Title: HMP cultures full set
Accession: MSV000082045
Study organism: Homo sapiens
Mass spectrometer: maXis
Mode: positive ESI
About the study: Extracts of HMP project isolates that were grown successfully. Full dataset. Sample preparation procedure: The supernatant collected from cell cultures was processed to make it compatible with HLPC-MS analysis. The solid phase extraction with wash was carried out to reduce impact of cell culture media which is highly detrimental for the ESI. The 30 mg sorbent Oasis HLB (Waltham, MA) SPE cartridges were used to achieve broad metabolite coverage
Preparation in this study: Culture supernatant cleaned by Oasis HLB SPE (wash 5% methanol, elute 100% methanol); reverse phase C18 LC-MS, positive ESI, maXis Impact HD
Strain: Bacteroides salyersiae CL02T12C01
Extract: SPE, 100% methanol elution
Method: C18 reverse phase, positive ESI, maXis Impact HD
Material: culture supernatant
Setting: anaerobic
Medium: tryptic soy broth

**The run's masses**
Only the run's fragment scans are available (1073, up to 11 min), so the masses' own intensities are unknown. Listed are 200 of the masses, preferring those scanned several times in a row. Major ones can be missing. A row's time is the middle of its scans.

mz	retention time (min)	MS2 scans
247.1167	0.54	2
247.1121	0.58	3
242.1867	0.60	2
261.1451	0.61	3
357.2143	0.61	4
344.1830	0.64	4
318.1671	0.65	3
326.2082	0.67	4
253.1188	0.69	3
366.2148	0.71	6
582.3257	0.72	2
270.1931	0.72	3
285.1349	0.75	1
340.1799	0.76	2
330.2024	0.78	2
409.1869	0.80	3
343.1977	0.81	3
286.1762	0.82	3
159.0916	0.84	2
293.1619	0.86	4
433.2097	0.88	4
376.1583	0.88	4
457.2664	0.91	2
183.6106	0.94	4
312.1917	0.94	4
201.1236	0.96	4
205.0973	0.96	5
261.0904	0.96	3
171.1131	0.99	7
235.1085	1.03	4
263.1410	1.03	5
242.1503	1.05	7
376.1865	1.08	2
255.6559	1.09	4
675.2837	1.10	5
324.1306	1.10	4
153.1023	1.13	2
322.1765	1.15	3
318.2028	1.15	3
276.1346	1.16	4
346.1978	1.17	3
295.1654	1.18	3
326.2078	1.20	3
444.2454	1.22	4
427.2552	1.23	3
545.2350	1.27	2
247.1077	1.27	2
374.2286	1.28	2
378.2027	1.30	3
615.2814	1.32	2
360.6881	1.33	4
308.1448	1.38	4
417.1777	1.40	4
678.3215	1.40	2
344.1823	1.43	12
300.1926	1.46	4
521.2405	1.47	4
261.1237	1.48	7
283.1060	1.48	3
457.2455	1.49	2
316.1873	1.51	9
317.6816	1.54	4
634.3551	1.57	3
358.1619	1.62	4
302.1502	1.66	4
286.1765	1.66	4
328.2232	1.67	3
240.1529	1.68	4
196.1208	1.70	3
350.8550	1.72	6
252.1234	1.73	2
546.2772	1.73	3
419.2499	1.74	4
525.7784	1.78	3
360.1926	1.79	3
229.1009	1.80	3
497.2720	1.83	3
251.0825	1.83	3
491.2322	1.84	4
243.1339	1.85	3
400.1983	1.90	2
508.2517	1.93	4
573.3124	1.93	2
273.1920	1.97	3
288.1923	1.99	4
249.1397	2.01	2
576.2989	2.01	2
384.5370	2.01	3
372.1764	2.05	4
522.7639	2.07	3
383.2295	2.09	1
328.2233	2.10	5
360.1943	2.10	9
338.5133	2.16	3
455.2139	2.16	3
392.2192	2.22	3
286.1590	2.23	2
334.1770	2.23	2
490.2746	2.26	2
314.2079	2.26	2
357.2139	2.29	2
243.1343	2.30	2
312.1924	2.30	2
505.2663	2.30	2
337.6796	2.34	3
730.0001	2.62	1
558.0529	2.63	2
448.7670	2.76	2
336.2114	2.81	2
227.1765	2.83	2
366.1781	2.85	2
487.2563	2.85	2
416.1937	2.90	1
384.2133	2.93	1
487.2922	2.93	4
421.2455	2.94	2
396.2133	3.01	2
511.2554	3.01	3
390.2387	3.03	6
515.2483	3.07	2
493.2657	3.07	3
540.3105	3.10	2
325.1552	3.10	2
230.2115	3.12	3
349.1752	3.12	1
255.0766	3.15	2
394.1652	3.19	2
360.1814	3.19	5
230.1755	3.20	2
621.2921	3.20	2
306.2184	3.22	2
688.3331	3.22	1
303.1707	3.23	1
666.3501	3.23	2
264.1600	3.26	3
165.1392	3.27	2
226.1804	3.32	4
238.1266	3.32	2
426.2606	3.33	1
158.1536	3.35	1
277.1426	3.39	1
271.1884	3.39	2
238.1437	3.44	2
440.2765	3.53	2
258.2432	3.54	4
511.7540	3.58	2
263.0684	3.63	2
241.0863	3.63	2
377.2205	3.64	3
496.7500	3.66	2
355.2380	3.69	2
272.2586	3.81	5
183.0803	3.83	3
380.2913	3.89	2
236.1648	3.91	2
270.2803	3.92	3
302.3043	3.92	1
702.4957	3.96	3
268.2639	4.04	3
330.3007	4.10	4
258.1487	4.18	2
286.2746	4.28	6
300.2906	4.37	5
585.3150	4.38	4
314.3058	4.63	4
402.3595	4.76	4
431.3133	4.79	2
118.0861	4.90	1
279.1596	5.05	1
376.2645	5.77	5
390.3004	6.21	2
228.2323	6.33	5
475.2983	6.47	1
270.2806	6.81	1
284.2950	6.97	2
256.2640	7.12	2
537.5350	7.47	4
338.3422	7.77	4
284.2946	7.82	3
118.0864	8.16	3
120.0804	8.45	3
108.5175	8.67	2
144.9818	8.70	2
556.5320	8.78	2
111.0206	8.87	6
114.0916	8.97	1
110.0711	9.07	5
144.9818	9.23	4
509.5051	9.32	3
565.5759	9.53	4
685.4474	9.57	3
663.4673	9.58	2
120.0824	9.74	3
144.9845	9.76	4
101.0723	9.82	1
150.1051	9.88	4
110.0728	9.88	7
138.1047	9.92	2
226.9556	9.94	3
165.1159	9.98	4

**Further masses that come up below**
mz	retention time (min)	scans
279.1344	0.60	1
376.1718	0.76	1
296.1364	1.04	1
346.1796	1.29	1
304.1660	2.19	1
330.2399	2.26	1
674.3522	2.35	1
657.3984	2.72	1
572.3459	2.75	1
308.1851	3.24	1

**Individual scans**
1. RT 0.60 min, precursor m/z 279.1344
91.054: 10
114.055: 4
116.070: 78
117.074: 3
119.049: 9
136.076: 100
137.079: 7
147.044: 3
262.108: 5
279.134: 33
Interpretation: Diagnostic: 136.076 tyrosine immonium, 91.054 benzyl/tropylium. [M+H]+, C14H18N2O4, NC(Cc1ccc(O)cc1)C(=O)N1CCCC1C(=O)O, tyrosyl-proline [level 2]

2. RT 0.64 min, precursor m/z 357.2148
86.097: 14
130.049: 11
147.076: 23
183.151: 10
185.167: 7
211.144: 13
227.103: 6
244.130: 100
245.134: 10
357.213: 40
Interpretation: Assigned ions: 147.076 C5H11N2O3+, 86.097 C5H12N+. Tentatively Ile-Pro-Gln, CCC(C)C(N)C(=O)N1CCCC1C(=O)NC(CCC(N)=O)C(=O)O or a related isomer (C16H28N4O5, [M+H]+).
Ranked candidates for C16H28N4O5 [M+H]+: Ile-Pro-Gln, CCC(C)C(N)C(=O)N1CCCC1C(=O)NC(CCC(N)=O)C(=O)O: 26%; Leu-Pro-Gln, CC(C)CC(N)C(=O)N1CCCC1C(=O)NC(CCC(N)=O)C(=O)O: 15%; none of these: 59%

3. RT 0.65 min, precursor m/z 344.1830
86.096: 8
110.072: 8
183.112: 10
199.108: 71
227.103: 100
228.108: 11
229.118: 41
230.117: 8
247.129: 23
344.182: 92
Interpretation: Peaks explained: 227.103 C10H15N2O4+, 199.108 C9H15N2O3+. Tentatively Pro-Glu-Val, CC(C)C(NC(=O)C(CCC(=O)O)NC(=O)C1CCCN1)C(=O)O or a related isomer (C15H25N3O6, [M+H]+).

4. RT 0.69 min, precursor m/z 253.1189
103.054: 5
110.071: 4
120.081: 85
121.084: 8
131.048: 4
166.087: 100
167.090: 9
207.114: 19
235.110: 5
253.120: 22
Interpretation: Fragment formulas: 207.114 C11H15N2O2+, 166.087 C9H12NO2+, 120.081 C8H10N+. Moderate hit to Ser-phe, c1cccc(CC(NC(=O)C(N)CO)C(=O)O)c1; C12H16N2O4 as [M+H]+. The formula is firmer than the structure.

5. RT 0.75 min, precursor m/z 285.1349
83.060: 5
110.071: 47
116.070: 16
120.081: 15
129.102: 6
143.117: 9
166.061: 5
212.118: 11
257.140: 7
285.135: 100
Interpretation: Neutral losses: CO to 257.140. Tentatively CYCLO(-HIS-PHE), O=C1NC(Cc2cnc[nH]2)C(=O)NC1Cc1ccccc1 or a related isomer (C15H16N4O2, [M+H]+).

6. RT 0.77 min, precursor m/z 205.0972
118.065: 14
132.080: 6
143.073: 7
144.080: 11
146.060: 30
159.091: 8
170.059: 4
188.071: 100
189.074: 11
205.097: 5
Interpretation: Fragments: 188.071 C11H10NO2+, 159.091 C10H11N2+, 146.060 C9H8NO+, 144.080 C10H10N+, 132.080 C9H10N+, 118.065 C8H8N+. Neutral formula C11H12N2O2 ([M+H]+); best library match Tryptophan, SMILES NC(Cc1c[nH]c2ccccc12)C(=O)O. The spectrum does not separate it from O=C(O)CNCc1c[nH]c2ccccc12.

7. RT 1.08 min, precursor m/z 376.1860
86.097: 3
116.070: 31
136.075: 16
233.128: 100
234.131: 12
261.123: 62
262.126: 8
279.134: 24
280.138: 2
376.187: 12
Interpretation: Assigned product ions: 261.123 C14H17N2O3+, 233.128 C13H17N2O2+. [M+H]+ of C19H25N3O5; probably Pro-Tyr-Pro, O=C(NC(Cc1ccc(O)cc1)C(=O)N1CCCC1C(=O)O)C1CCCN1 or a near isomer.

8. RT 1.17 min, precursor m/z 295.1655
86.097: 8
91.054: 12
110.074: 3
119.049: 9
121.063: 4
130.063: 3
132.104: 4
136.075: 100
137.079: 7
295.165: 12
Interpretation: Diagnostic: 136.075 tyrosine immonium, 91.054 benzyl/tropylium. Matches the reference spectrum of H-Tyr-Leu-OH. Formula C15H22N2O4, ion [M+H]+, structure CC(C)CC(NC(=O)C(N)Cc1ccc(O)cc1)C(=O)O. Ambiguous: H-Tyr-Ile-OH (CCC(C)C(NC(=O)C(N)Cc1ccc(O)cc1)C(=O)O) fits too.

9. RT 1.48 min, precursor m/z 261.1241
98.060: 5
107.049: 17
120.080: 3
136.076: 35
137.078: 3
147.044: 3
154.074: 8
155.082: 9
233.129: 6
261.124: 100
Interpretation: Neutral losses: CO (carbon monoxide) to 233.129. Diagnostic: 136.076 tyrosine immonium, 107.049 hydroxybenzyl. Level 3: C14H16N2O3 | [M+H]+ | cyclo(tyrosyl-prolyl) or isomer | O=C1C(Cc2ccc(O)cc2)N=C(O)C2CCCN12

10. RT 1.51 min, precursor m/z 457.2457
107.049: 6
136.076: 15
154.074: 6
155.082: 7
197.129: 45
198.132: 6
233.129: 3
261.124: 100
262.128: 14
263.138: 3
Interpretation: Assigned ions: 261.124 C14H17N2O3+, 197.129 C10H17N2O2+, 136.076 C8H10NO+. Tentatively Mabetailiamide, CC(C)C1NC(=O)C2CCCN2C(=O)C(Cc2ccc(O)cc2)NC(=O)C2CCCN2C1=O or a related isomer (C24H32N4O5, [M+H]+). Class: Carboxylic acids and derivatives.

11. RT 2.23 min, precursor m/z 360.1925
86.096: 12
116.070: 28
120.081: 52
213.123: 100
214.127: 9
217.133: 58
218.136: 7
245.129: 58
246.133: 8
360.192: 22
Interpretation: Assigned ions: 245.129 C14H17N2O2+, 217.133 C13H17N2O+, 213.123 C10H17N2O3+, 120.081 C8H10N+. [M+H]+ of C19H25N3O4; probably Phe-Pro-Pro, NC(Cc1ccccc1)C(=O)N1CCCC1C(=O)N1CCCC1C(=O)O or a near isomer.

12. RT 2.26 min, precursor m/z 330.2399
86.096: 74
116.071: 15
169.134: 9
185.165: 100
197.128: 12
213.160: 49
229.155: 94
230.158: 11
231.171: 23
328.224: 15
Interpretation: Assigned product ions: 231.171 C11H23N2O3+, 229.155 C11H21N2O3+, 213.160 C11H21N2O2+, 185.165 C10H21N2O+, 116.071 C5H10NO2+, 86.096 C5H12N+. Tentatively Ile-Val-Val, CCC(C)C(N)C(=O)NC(C(=O)NC(C(=O)O)C(C)C)C(C)C or a related isomer (C16H31N3O4, [M+H]+).
Ranked candidates for C16H31N3O4 [M+H]+: Ile-Val-Val, CCC(C)C(N)C(=O)NC(C(=O)NC(C(=O)O)C(C)C)C(C)C: 8%; Leu-Val-Val, CC(C)CC(N)C(=O)NC(C(=O)NC(C(=O)O)C(C)C)C(C)C: 6%; none of these: 86%

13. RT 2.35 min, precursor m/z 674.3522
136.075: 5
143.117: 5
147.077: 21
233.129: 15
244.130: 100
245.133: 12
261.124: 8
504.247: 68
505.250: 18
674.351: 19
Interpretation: Assigned ions: 261.124 C14H17N2O3+, 233.129 C13H17N2O2+, 147.077 C5H11N2O3+, 143.117 C7H15N2O+, 136.075 C8H10NO+. Tentatively CC(N)C(=O)NC(C(=O)N1CCCC1C(=O)NC(Cc1ccc(O)cc1)C(=O)N1CCCC1C(=O)NC(CCC(N)=O)C(=O)O)C(C)C or a related isomer (C32H47N7O9, [M+H]+).

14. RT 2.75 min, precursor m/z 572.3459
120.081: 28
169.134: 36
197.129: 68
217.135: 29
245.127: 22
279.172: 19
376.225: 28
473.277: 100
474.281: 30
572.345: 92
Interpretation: Fragments: 473.277 C25H37N4O5+, 245.127 C14H17N2O2+, 217.135 C13H17N2O+, 197.129 C10H17N2O2+, 169.134 C9H17N2O+, 120.081 C8H10N+. Tentatively CC(C)CC(NC(=O)C(Cc1ccccc1)NC(=O)C1CCCN1C(=O)C1CCCN1C(=O)C(N)C(C)C)C(=O)O or a related isomer (C30H45N5O6, [M+H]+).

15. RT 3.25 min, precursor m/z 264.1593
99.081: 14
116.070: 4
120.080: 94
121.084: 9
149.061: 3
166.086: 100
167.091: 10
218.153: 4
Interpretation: Assigned product ions: 166.086 C9H12NO2+, 120.080 C8H10N+, 99.081 C6H11O+. [M+H]+, C15H21NO3, c1ccccc1CC(NC(=O)CCCCC)C(=O)O, Phe-C6:0 [level 2]

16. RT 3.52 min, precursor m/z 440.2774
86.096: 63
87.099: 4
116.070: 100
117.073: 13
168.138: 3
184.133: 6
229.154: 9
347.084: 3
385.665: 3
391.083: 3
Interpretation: Likely the lipid LPC 12:0 (C20H42NO7P, [M+H]+). A better scan would help confirm this.

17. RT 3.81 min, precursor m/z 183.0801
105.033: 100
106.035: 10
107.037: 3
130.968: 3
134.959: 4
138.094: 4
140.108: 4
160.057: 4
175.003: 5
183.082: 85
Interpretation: Neutral losses: C6H6 to 105.033. [M+H]+ of C13H10O, probably Benzophenone, O=C(c1ccccc1)c1ccccc1. A better scan would help confirm this.
Ranked candidates for C13H10O [M+H]+: Benzophenone, O=C(c1ccccc1)c1ccccc1: 86%; none of these: 14%

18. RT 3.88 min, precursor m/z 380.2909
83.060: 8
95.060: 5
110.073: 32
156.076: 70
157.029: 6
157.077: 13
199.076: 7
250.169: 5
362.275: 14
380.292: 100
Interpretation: Fragment formulas: 199.076 C13H11O2+, 156.076 C6H10N3O2+, 95.060 C5H7N2+, 83.060 C4H7N2+. Tentatively His-C15:0, CCCCCCCCCCCCCCC(=O)NC(Cc1ncc[nH]1)C(=O)O or a related isomer (C21H37N3O3, [M+H]+).
Ranked candidates for C21H37N3O3 [M+H]+: His-C15:0, CCCCCCCCCCCCCCC(=O)NC(Cc1ncc[nH]1)C(=O)O: 10%; none of these: 90%

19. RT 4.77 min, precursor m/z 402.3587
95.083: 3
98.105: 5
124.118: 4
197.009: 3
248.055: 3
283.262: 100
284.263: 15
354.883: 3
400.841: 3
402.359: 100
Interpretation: Tentatively 2-hexadecanoyloxyethyl-bis(2-hydroxyethyl)-methylazanium, CCCCCCCCCCCCCCCC(=O)OCC[N+](C)(CCO)CCO or a related isomer (C23H48NO4, [M]+). A better scan would help confirm this.

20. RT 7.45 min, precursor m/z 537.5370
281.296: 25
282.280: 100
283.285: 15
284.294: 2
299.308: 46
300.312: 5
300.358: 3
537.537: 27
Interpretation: Tentatively N-[2-(hexadecanoylamino)ethyl]hexadecanamide, CCCCCCCCCCCCCCCC(=O)NCCNC(=O)CCCCCCCCCCCCCCC or a related isomer (C34H68N2O2, [M+H]+).

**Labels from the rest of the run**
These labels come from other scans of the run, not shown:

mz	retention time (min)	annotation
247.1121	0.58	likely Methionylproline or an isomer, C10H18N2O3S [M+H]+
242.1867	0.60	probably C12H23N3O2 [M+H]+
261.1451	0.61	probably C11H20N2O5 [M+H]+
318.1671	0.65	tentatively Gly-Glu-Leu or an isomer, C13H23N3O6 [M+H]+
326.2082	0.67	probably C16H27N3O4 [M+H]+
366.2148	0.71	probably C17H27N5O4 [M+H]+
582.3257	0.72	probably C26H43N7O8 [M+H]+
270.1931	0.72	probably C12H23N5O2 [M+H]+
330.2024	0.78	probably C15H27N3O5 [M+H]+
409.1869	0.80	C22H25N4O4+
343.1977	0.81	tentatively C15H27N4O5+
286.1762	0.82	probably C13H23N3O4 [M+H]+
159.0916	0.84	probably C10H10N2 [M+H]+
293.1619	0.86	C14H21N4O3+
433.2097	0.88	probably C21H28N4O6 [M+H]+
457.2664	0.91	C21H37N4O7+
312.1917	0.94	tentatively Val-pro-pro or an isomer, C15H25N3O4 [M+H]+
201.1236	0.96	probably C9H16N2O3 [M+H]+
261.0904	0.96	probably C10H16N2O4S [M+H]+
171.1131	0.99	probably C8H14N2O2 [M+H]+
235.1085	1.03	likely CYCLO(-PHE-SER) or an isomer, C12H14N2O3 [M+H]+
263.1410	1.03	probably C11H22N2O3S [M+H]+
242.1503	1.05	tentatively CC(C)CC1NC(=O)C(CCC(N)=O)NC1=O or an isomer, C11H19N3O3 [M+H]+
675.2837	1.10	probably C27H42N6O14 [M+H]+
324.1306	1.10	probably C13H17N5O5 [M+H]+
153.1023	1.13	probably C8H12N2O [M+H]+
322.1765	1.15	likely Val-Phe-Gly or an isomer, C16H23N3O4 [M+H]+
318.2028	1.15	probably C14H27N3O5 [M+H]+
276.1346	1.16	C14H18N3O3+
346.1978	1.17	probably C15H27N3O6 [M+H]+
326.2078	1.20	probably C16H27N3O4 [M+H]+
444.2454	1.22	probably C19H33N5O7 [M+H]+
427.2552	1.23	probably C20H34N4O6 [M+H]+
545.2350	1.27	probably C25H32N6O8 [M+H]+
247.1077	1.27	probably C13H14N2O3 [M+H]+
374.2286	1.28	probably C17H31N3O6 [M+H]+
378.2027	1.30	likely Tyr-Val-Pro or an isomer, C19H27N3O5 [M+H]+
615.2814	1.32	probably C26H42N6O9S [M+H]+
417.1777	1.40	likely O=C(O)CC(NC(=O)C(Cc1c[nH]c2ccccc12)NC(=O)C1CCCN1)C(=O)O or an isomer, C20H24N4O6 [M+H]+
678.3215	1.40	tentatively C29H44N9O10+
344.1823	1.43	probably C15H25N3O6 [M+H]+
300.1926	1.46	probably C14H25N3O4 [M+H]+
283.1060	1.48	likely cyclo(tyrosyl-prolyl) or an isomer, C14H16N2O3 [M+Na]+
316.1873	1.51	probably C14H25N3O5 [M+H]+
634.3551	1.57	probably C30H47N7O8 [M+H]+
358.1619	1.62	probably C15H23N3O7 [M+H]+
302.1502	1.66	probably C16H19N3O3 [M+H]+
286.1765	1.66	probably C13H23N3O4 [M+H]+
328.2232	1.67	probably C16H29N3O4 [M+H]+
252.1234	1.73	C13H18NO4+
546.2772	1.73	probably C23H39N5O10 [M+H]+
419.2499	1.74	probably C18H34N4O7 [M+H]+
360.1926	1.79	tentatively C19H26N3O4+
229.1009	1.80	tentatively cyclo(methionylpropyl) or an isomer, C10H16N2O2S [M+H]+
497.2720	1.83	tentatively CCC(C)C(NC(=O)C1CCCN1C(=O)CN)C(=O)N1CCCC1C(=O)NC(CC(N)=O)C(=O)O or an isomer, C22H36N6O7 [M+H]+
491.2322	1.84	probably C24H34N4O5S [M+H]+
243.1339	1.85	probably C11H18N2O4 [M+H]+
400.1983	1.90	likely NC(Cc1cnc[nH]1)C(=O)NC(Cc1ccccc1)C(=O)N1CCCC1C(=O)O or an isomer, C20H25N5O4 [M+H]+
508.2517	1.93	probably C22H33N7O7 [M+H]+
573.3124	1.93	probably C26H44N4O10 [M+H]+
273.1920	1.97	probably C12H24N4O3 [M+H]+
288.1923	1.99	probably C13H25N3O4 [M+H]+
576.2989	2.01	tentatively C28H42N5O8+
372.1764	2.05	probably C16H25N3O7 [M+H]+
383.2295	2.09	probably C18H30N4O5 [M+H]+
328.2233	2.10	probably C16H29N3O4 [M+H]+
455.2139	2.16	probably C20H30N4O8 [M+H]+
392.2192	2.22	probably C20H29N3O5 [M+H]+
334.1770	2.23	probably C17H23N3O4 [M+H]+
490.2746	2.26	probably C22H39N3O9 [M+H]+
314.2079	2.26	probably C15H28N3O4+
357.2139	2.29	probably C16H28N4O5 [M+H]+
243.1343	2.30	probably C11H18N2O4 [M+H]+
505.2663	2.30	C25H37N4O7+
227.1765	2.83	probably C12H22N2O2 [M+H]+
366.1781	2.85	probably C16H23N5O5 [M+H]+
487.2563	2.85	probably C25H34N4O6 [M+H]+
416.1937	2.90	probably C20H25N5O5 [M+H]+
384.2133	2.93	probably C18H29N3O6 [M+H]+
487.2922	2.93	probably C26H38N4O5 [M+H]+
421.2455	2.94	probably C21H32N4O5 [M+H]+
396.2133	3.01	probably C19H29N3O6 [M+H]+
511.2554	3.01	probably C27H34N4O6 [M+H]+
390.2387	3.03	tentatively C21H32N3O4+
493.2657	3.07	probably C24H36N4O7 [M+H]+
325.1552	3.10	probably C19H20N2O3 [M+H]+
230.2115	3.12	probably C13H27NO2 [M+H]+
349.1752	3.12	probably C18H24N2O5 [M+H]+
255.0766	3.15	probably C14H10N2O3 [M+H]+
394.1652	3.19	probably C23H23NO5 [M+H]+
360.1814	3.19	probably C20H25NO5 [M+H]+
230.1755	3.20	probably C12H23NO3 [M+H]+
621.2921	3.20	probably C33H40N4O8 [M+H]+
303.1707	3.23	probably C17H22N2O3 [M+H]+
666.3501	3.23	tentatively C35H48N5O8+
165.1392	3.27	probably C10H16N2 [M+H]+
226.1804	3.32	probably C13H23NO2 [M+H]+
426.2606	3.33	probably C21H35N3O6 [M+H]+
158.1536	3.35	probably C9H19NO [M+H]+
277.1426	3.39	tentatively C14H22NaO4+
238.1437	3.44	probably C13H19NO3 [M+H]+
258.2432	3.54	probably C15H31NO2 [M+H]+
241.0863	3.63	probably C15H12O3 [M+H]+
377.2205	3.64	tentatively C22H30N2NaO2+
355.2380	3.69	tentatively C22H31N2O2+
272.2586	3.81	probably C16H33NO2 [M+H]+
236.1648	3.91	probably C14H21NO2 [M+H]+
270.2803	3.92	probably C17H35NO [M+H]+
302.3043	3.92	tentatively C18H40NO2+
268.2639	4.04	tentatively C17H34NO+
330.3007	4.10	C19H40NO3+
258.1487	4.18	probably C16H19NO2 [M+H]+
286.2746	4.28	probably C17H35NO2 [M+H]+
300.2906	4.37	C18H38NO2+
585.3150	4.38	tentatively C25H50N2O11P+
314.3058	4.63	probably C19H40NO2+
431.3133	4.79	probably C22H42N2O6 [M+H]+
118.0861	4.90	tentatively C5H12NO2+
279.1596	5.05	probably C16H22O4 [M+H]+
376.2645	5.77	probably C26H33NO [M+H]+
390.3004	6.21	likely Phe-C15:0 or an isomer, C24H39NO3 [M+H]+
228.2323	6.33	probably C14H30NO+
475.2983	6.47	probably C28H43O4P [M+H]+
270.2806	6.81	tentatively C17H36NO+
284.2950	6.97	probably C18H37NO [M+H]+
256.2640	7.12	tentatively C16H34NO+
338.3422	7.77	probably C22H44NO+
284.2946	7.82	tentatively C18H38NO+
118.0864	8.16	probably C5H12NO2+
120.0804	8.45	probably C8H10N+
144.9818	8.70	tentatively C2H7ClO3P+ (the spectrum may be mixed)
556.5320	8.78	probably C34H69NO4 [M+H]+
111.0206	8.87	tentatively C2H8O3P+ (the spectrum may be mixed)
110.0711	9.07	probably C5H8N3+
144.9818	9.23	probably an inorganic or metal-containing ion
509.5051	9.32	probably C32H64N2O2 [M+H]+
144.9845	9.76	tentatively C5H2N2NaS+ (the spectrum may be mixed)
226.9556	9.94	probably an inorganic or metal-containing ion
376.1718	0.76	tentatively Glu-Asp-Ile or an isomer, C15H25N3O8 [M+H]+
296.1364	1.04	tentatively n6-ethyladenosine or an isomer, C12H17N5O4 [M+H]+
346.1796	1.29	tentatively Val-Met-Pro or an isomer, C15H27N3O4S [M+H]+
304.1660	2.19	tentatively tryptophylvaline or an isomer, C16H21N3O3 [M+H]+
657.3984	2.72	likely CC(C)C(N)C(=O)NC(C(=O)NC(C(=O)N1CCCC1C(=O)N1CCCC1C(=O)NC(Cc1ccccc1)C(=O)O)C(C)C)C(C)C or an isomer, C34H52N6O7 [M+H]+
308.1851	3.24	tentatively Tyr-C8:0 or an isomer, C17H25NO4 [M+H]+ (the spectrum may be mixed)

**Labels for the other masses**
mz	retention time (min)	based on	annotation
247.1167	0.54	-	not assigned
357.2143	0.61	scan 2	tentatively Ile-Pro-Gln or an isomer, C16H28N4O5 [M+H]+
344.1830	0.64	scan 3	tentatively Pro-Glu-Val or an isomer, C15H25N3O6 [M+H]+
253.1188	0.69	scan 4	tentatively Ser-phe or an isomer, C12H16N2O4 [M+H]+
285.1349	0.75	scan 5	tentatively CYCLO(-HIS-PHE) or an isomer, C15H16N4O2 [M+H]+
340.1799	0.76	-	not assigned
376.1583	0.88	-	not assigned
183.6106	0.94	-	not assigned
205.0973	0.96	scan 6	putatively Tryptophan or an isomer, C11H12N2O2 [M+H]+
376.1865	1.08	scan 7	likely Pro-Tyr-Pro or an isomer, C19H25N3O5 [M+H]+
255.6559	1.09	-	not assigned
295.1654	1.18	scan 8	putatively H-Tyr-Leu-OH or an isomer, C15H22N2O4 [M+H]+
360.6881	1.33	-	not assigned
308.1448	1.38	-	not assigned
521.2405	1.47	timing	probably [2M+H]+ of the molecule that gives 283.1060 (likely cyclo(tyrosyl-prolyl) or an isomer)
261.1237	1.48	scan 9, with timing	probably [M+H]+ of the molecule that gives 283.1060 (likely cyclo(tyrosyl-prolyl) or an isomer)
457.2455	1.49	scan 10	tentatively Mabetailiamide or an isomer, C24H32N4O5 [M+H]+
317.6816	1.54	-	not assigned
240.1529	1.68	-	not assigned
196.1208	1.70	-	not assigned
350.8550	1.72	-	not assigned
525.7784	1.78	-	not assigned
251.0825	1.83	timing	probably [M+Na]+ of the molecule that gives 229.1009 (tentatively cyclo(methionylpropyl) or an isomer)
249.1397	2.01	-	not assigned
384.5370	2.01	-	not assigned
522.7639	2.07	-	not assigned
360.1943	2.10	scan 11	likely Phe-Pro-Pro or an isomer, C19H25N3O4 [M+H]+
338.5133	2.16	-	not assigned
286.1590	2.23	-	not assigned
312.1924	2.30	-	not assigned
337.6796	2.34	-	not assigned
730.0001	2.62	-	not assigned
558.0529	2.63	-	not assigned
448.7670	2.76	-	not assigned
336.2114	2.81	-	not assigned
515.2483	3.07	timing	probably [M+Na]+ of the molecule that gives 493.2657 (C24H36N4O7)
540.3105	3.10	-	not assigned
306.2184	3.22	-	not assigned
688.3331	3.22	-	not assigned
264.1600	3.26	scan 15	putatively Phe-C6:0, C15H21NO3 [M+H]+
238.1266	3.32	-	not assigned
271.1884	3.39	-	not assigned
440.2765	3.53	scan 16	likely LPC 12:0, C20H42NO7P [M+H]+, often an added standard
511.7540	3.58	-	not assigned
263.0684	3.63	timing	probably [M+Na]+ of the molecule that gives 241.0863 (C15H12O3)
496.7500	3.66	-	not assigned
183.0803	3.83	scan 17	likely Benzophenone, C13H10O [M+H]+, usually a lab contaminant
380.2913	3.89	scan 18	tentatively His-C15:0 or an isomer, C21H37N3O3 [M+H]+
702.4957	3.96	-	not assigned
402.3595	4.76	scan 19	tentatively 2-hexadecanoyloxyethyl-bis(2-hydroxyethyl)-methylazanium or an isomer, C23H48NO4 [M]+, usually a lab contaminant
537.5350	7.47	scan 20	tentatively N-[2-(hexadecanoylamino)ethyl]hexadecanamide or an isomer, C34H68N2O2 [M+H]+, usually a lab contaminant
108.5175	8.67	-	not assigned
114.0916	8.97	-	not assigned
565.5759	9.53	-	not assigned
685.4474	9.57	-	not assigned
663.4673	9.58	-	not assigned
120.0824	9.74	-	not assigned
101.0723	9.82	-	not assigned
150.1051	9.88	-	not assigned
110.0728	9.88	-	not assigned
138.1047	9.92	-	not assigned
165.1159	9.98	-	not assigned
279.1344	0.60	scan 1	putatively tyrosyl-proline, C14H18N2O4 [M+H]+
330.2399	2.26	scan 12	tentatively Ile-Val-Val or an isomer, C16H31N3O4 [M+H]+
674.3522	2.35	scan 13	tentatively CC(N)C(=O)NC(C(=O)N1CCCC1C(=O)NC(Cc1ccc(O)cc1)C(=O)N1CCCC1C(=O)NC(CCC(N)=O)C(=O)O)C(C)C or an isomer, C32H47N7O9 [M+H]+
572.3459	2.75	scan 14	tentatively CC(C)CC(NC(=O)C(Cc1ccccc1)NC(=O)C1CCCN1C(=O)C1CCCN1C(=O)C(N)C(C)C)C(=O)O or an isomer, C30H45N5O6 [M+H]+

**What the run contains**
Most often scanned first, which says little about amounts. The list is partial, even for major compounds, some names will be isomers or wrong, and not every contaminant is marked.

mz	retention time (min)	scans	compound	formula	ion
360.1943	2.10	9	likely Phe-Pro-Pro or an isomer	C19H25N3O4	[M+H]+
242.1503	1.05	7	tentatively CC(C)CC1NC(=O)C(CCC(N)=O)NC1=O or an isomer	C11H19N3O3	[M+H]+
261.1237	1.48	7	likely cyclo(tyrosyl-prolyl) or an isomer	C14H16N2O3	probably [M+H]+
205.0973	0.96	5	putatively Tryptophan or an isomer	C11H12N2O2	[M+H]+
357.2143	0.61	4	tentatively Ile-Pro-Gln or an isomer	C16H28N4O5	[M+H]+
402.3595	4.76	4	tentatively 2-hexadecanoyloxyethyl-bis(2-hydroxyethyl)-methylazanium or an isomer, usually a lab contaminant	C23H48NO4	[M]+
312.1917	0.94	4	tentatively Val-pro-pro or an isomer	C15H25N3O4	[M+H]+
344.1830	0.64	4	tentatively Pro-Glu-Val or an isomer	C15H25N3O6	[M+H]+
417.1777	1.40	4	likely O=C(O)CC(NC(=O)C(Cc1c[nH]c2ccccc12)NC(=O)C1CCCN1)C(=O)O or an isomer	C20H24N4O6	[M+H]+
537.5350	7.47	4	tentatively N-[2-(hexadecanoylamino)ethyl]hexadecanamide or an isomer, usually a lab contaminant	C34H68N2O2	[M+H]+
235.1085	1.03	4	likely CYCLO(-PHE-SER) or an isomer	C12H14N2O3	[M+H]+
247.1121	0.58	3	likely Methionylproline or an isomer	C10H18N2O3S	[M+H]+
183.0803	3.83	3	likely Benzophenone, usually a lab contaminant	C13H10O	[M+H]+
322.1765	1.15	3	likely Val-Phe-Gly or an isomer	C16H23N3O4	[M+H]+
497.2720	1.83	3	tentatively CCC(C)C(NC(=O)C1CCCN1C(=O)CN)C(=O)N1CCCC1C(=O)NC(CC(N)=O)C(=O)O or an isomer	C22H36N6O7	[M+H]+
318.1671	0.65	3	tentatively Gly-Glu-Leu or an isomer	C13H23N3O6	[M+H]+
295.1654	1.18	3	putatively H-Tyr-Leu-OH or an isomer	C15H22N2O4	[M+H]+
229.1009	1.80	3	tentatively cyclo(methionylpropyl) or an isomer	C10H16N2O2S	[M+H]+
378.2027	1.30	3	likely Tyr-Val-Pro or an isomer	C19H27N3O5	[M+H]+
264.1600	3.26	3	putatively Phe-C6:0	C15H21NO3	[M+H]+
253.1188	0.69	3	tentatively Ser-phe or an isomer	C12H16N2O4	[M+H]+
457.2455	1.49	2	tentatively Mabetailiamide or an isomer	C24H32N4O5	[M+H]+
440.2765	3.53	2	likely LPC 12:0, often an added standard	C20H42NO7P	[M+H]+
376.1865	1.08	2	likely Pro-Tyr-Pro or an isomer	C19H25N3O5	[M+H]+
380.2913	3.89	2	tentatively His-C15:0 or an isomer	C21H37N3O3	[M+H]+
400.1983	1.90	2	likely NC(Cc1cnc[nH]1)C(=O)NC(Cc1ccccc1)C(=O)N1CCCC1C(=O)O or an isomer	C20H25N5O4	[M+H]+
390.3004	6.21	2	likely Phe-C15:0 or an isomer	C24H39NO3	[M+H]+
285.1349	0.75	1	tentatively CYCLO(-HIS-PHE) or an isomer	C15H16N4O2	[M+H]+
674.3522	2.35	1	tentatively CC(N)C(=O)NC(C(=O)N1CCCC1C(=O)NC(Cc1ccc(O)cc1)C(=O)N1CCCC1C(=O)NC(CCC(N)=O)C(=O)O)C(C)C or an isomer	C32H47N7O9	[M+H]+
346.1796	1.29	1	tentatively Val-Met-Pro or an isomer	C15H27N3O4S	[M+H]+
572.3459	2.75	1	tentatively CC(C)CC(NC(=O)C(Cc1ccccc1)NC(=O)C1CCCN1C(=O)C1CCCN1C(=O)C(N)C(C)C)C(=O)O or an isomer	C30H45N5O6	[M+H]+
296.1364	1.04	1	tentatively n6-ethyladenosine or an isomer	C12H17N5O4	[M+H]+
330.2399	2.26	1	tentatively Ile-Val-Val or an isomer	C16H31N3O4	[M+H]+
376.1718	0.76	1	tentatively Glu-Asp-Ile or an isomer	C15H25N3O8	[M+H]+
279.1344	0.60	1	putatively tyrosyl-proline	C14H18N2O4	[M+H]+
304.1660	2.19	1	tentatively tryptophylvaline or an isomer	C16H21N3O3	[M+H]+
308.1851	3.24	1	tentatively Tyr-C8:0 or an isomer (the spectrum may be mixed)	C17H25NO4	[M+H]+
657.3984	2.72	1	likely CC(C)C(N)C(=O)NC(C(=O)NC(C(=O)N1CCCC1C(=O)N1CCCC1C(=O)NC(Cc1ccccc1)C(=O)O)C(C)C)C(C)C or an isomer	C34H52N6O7	[M+H]+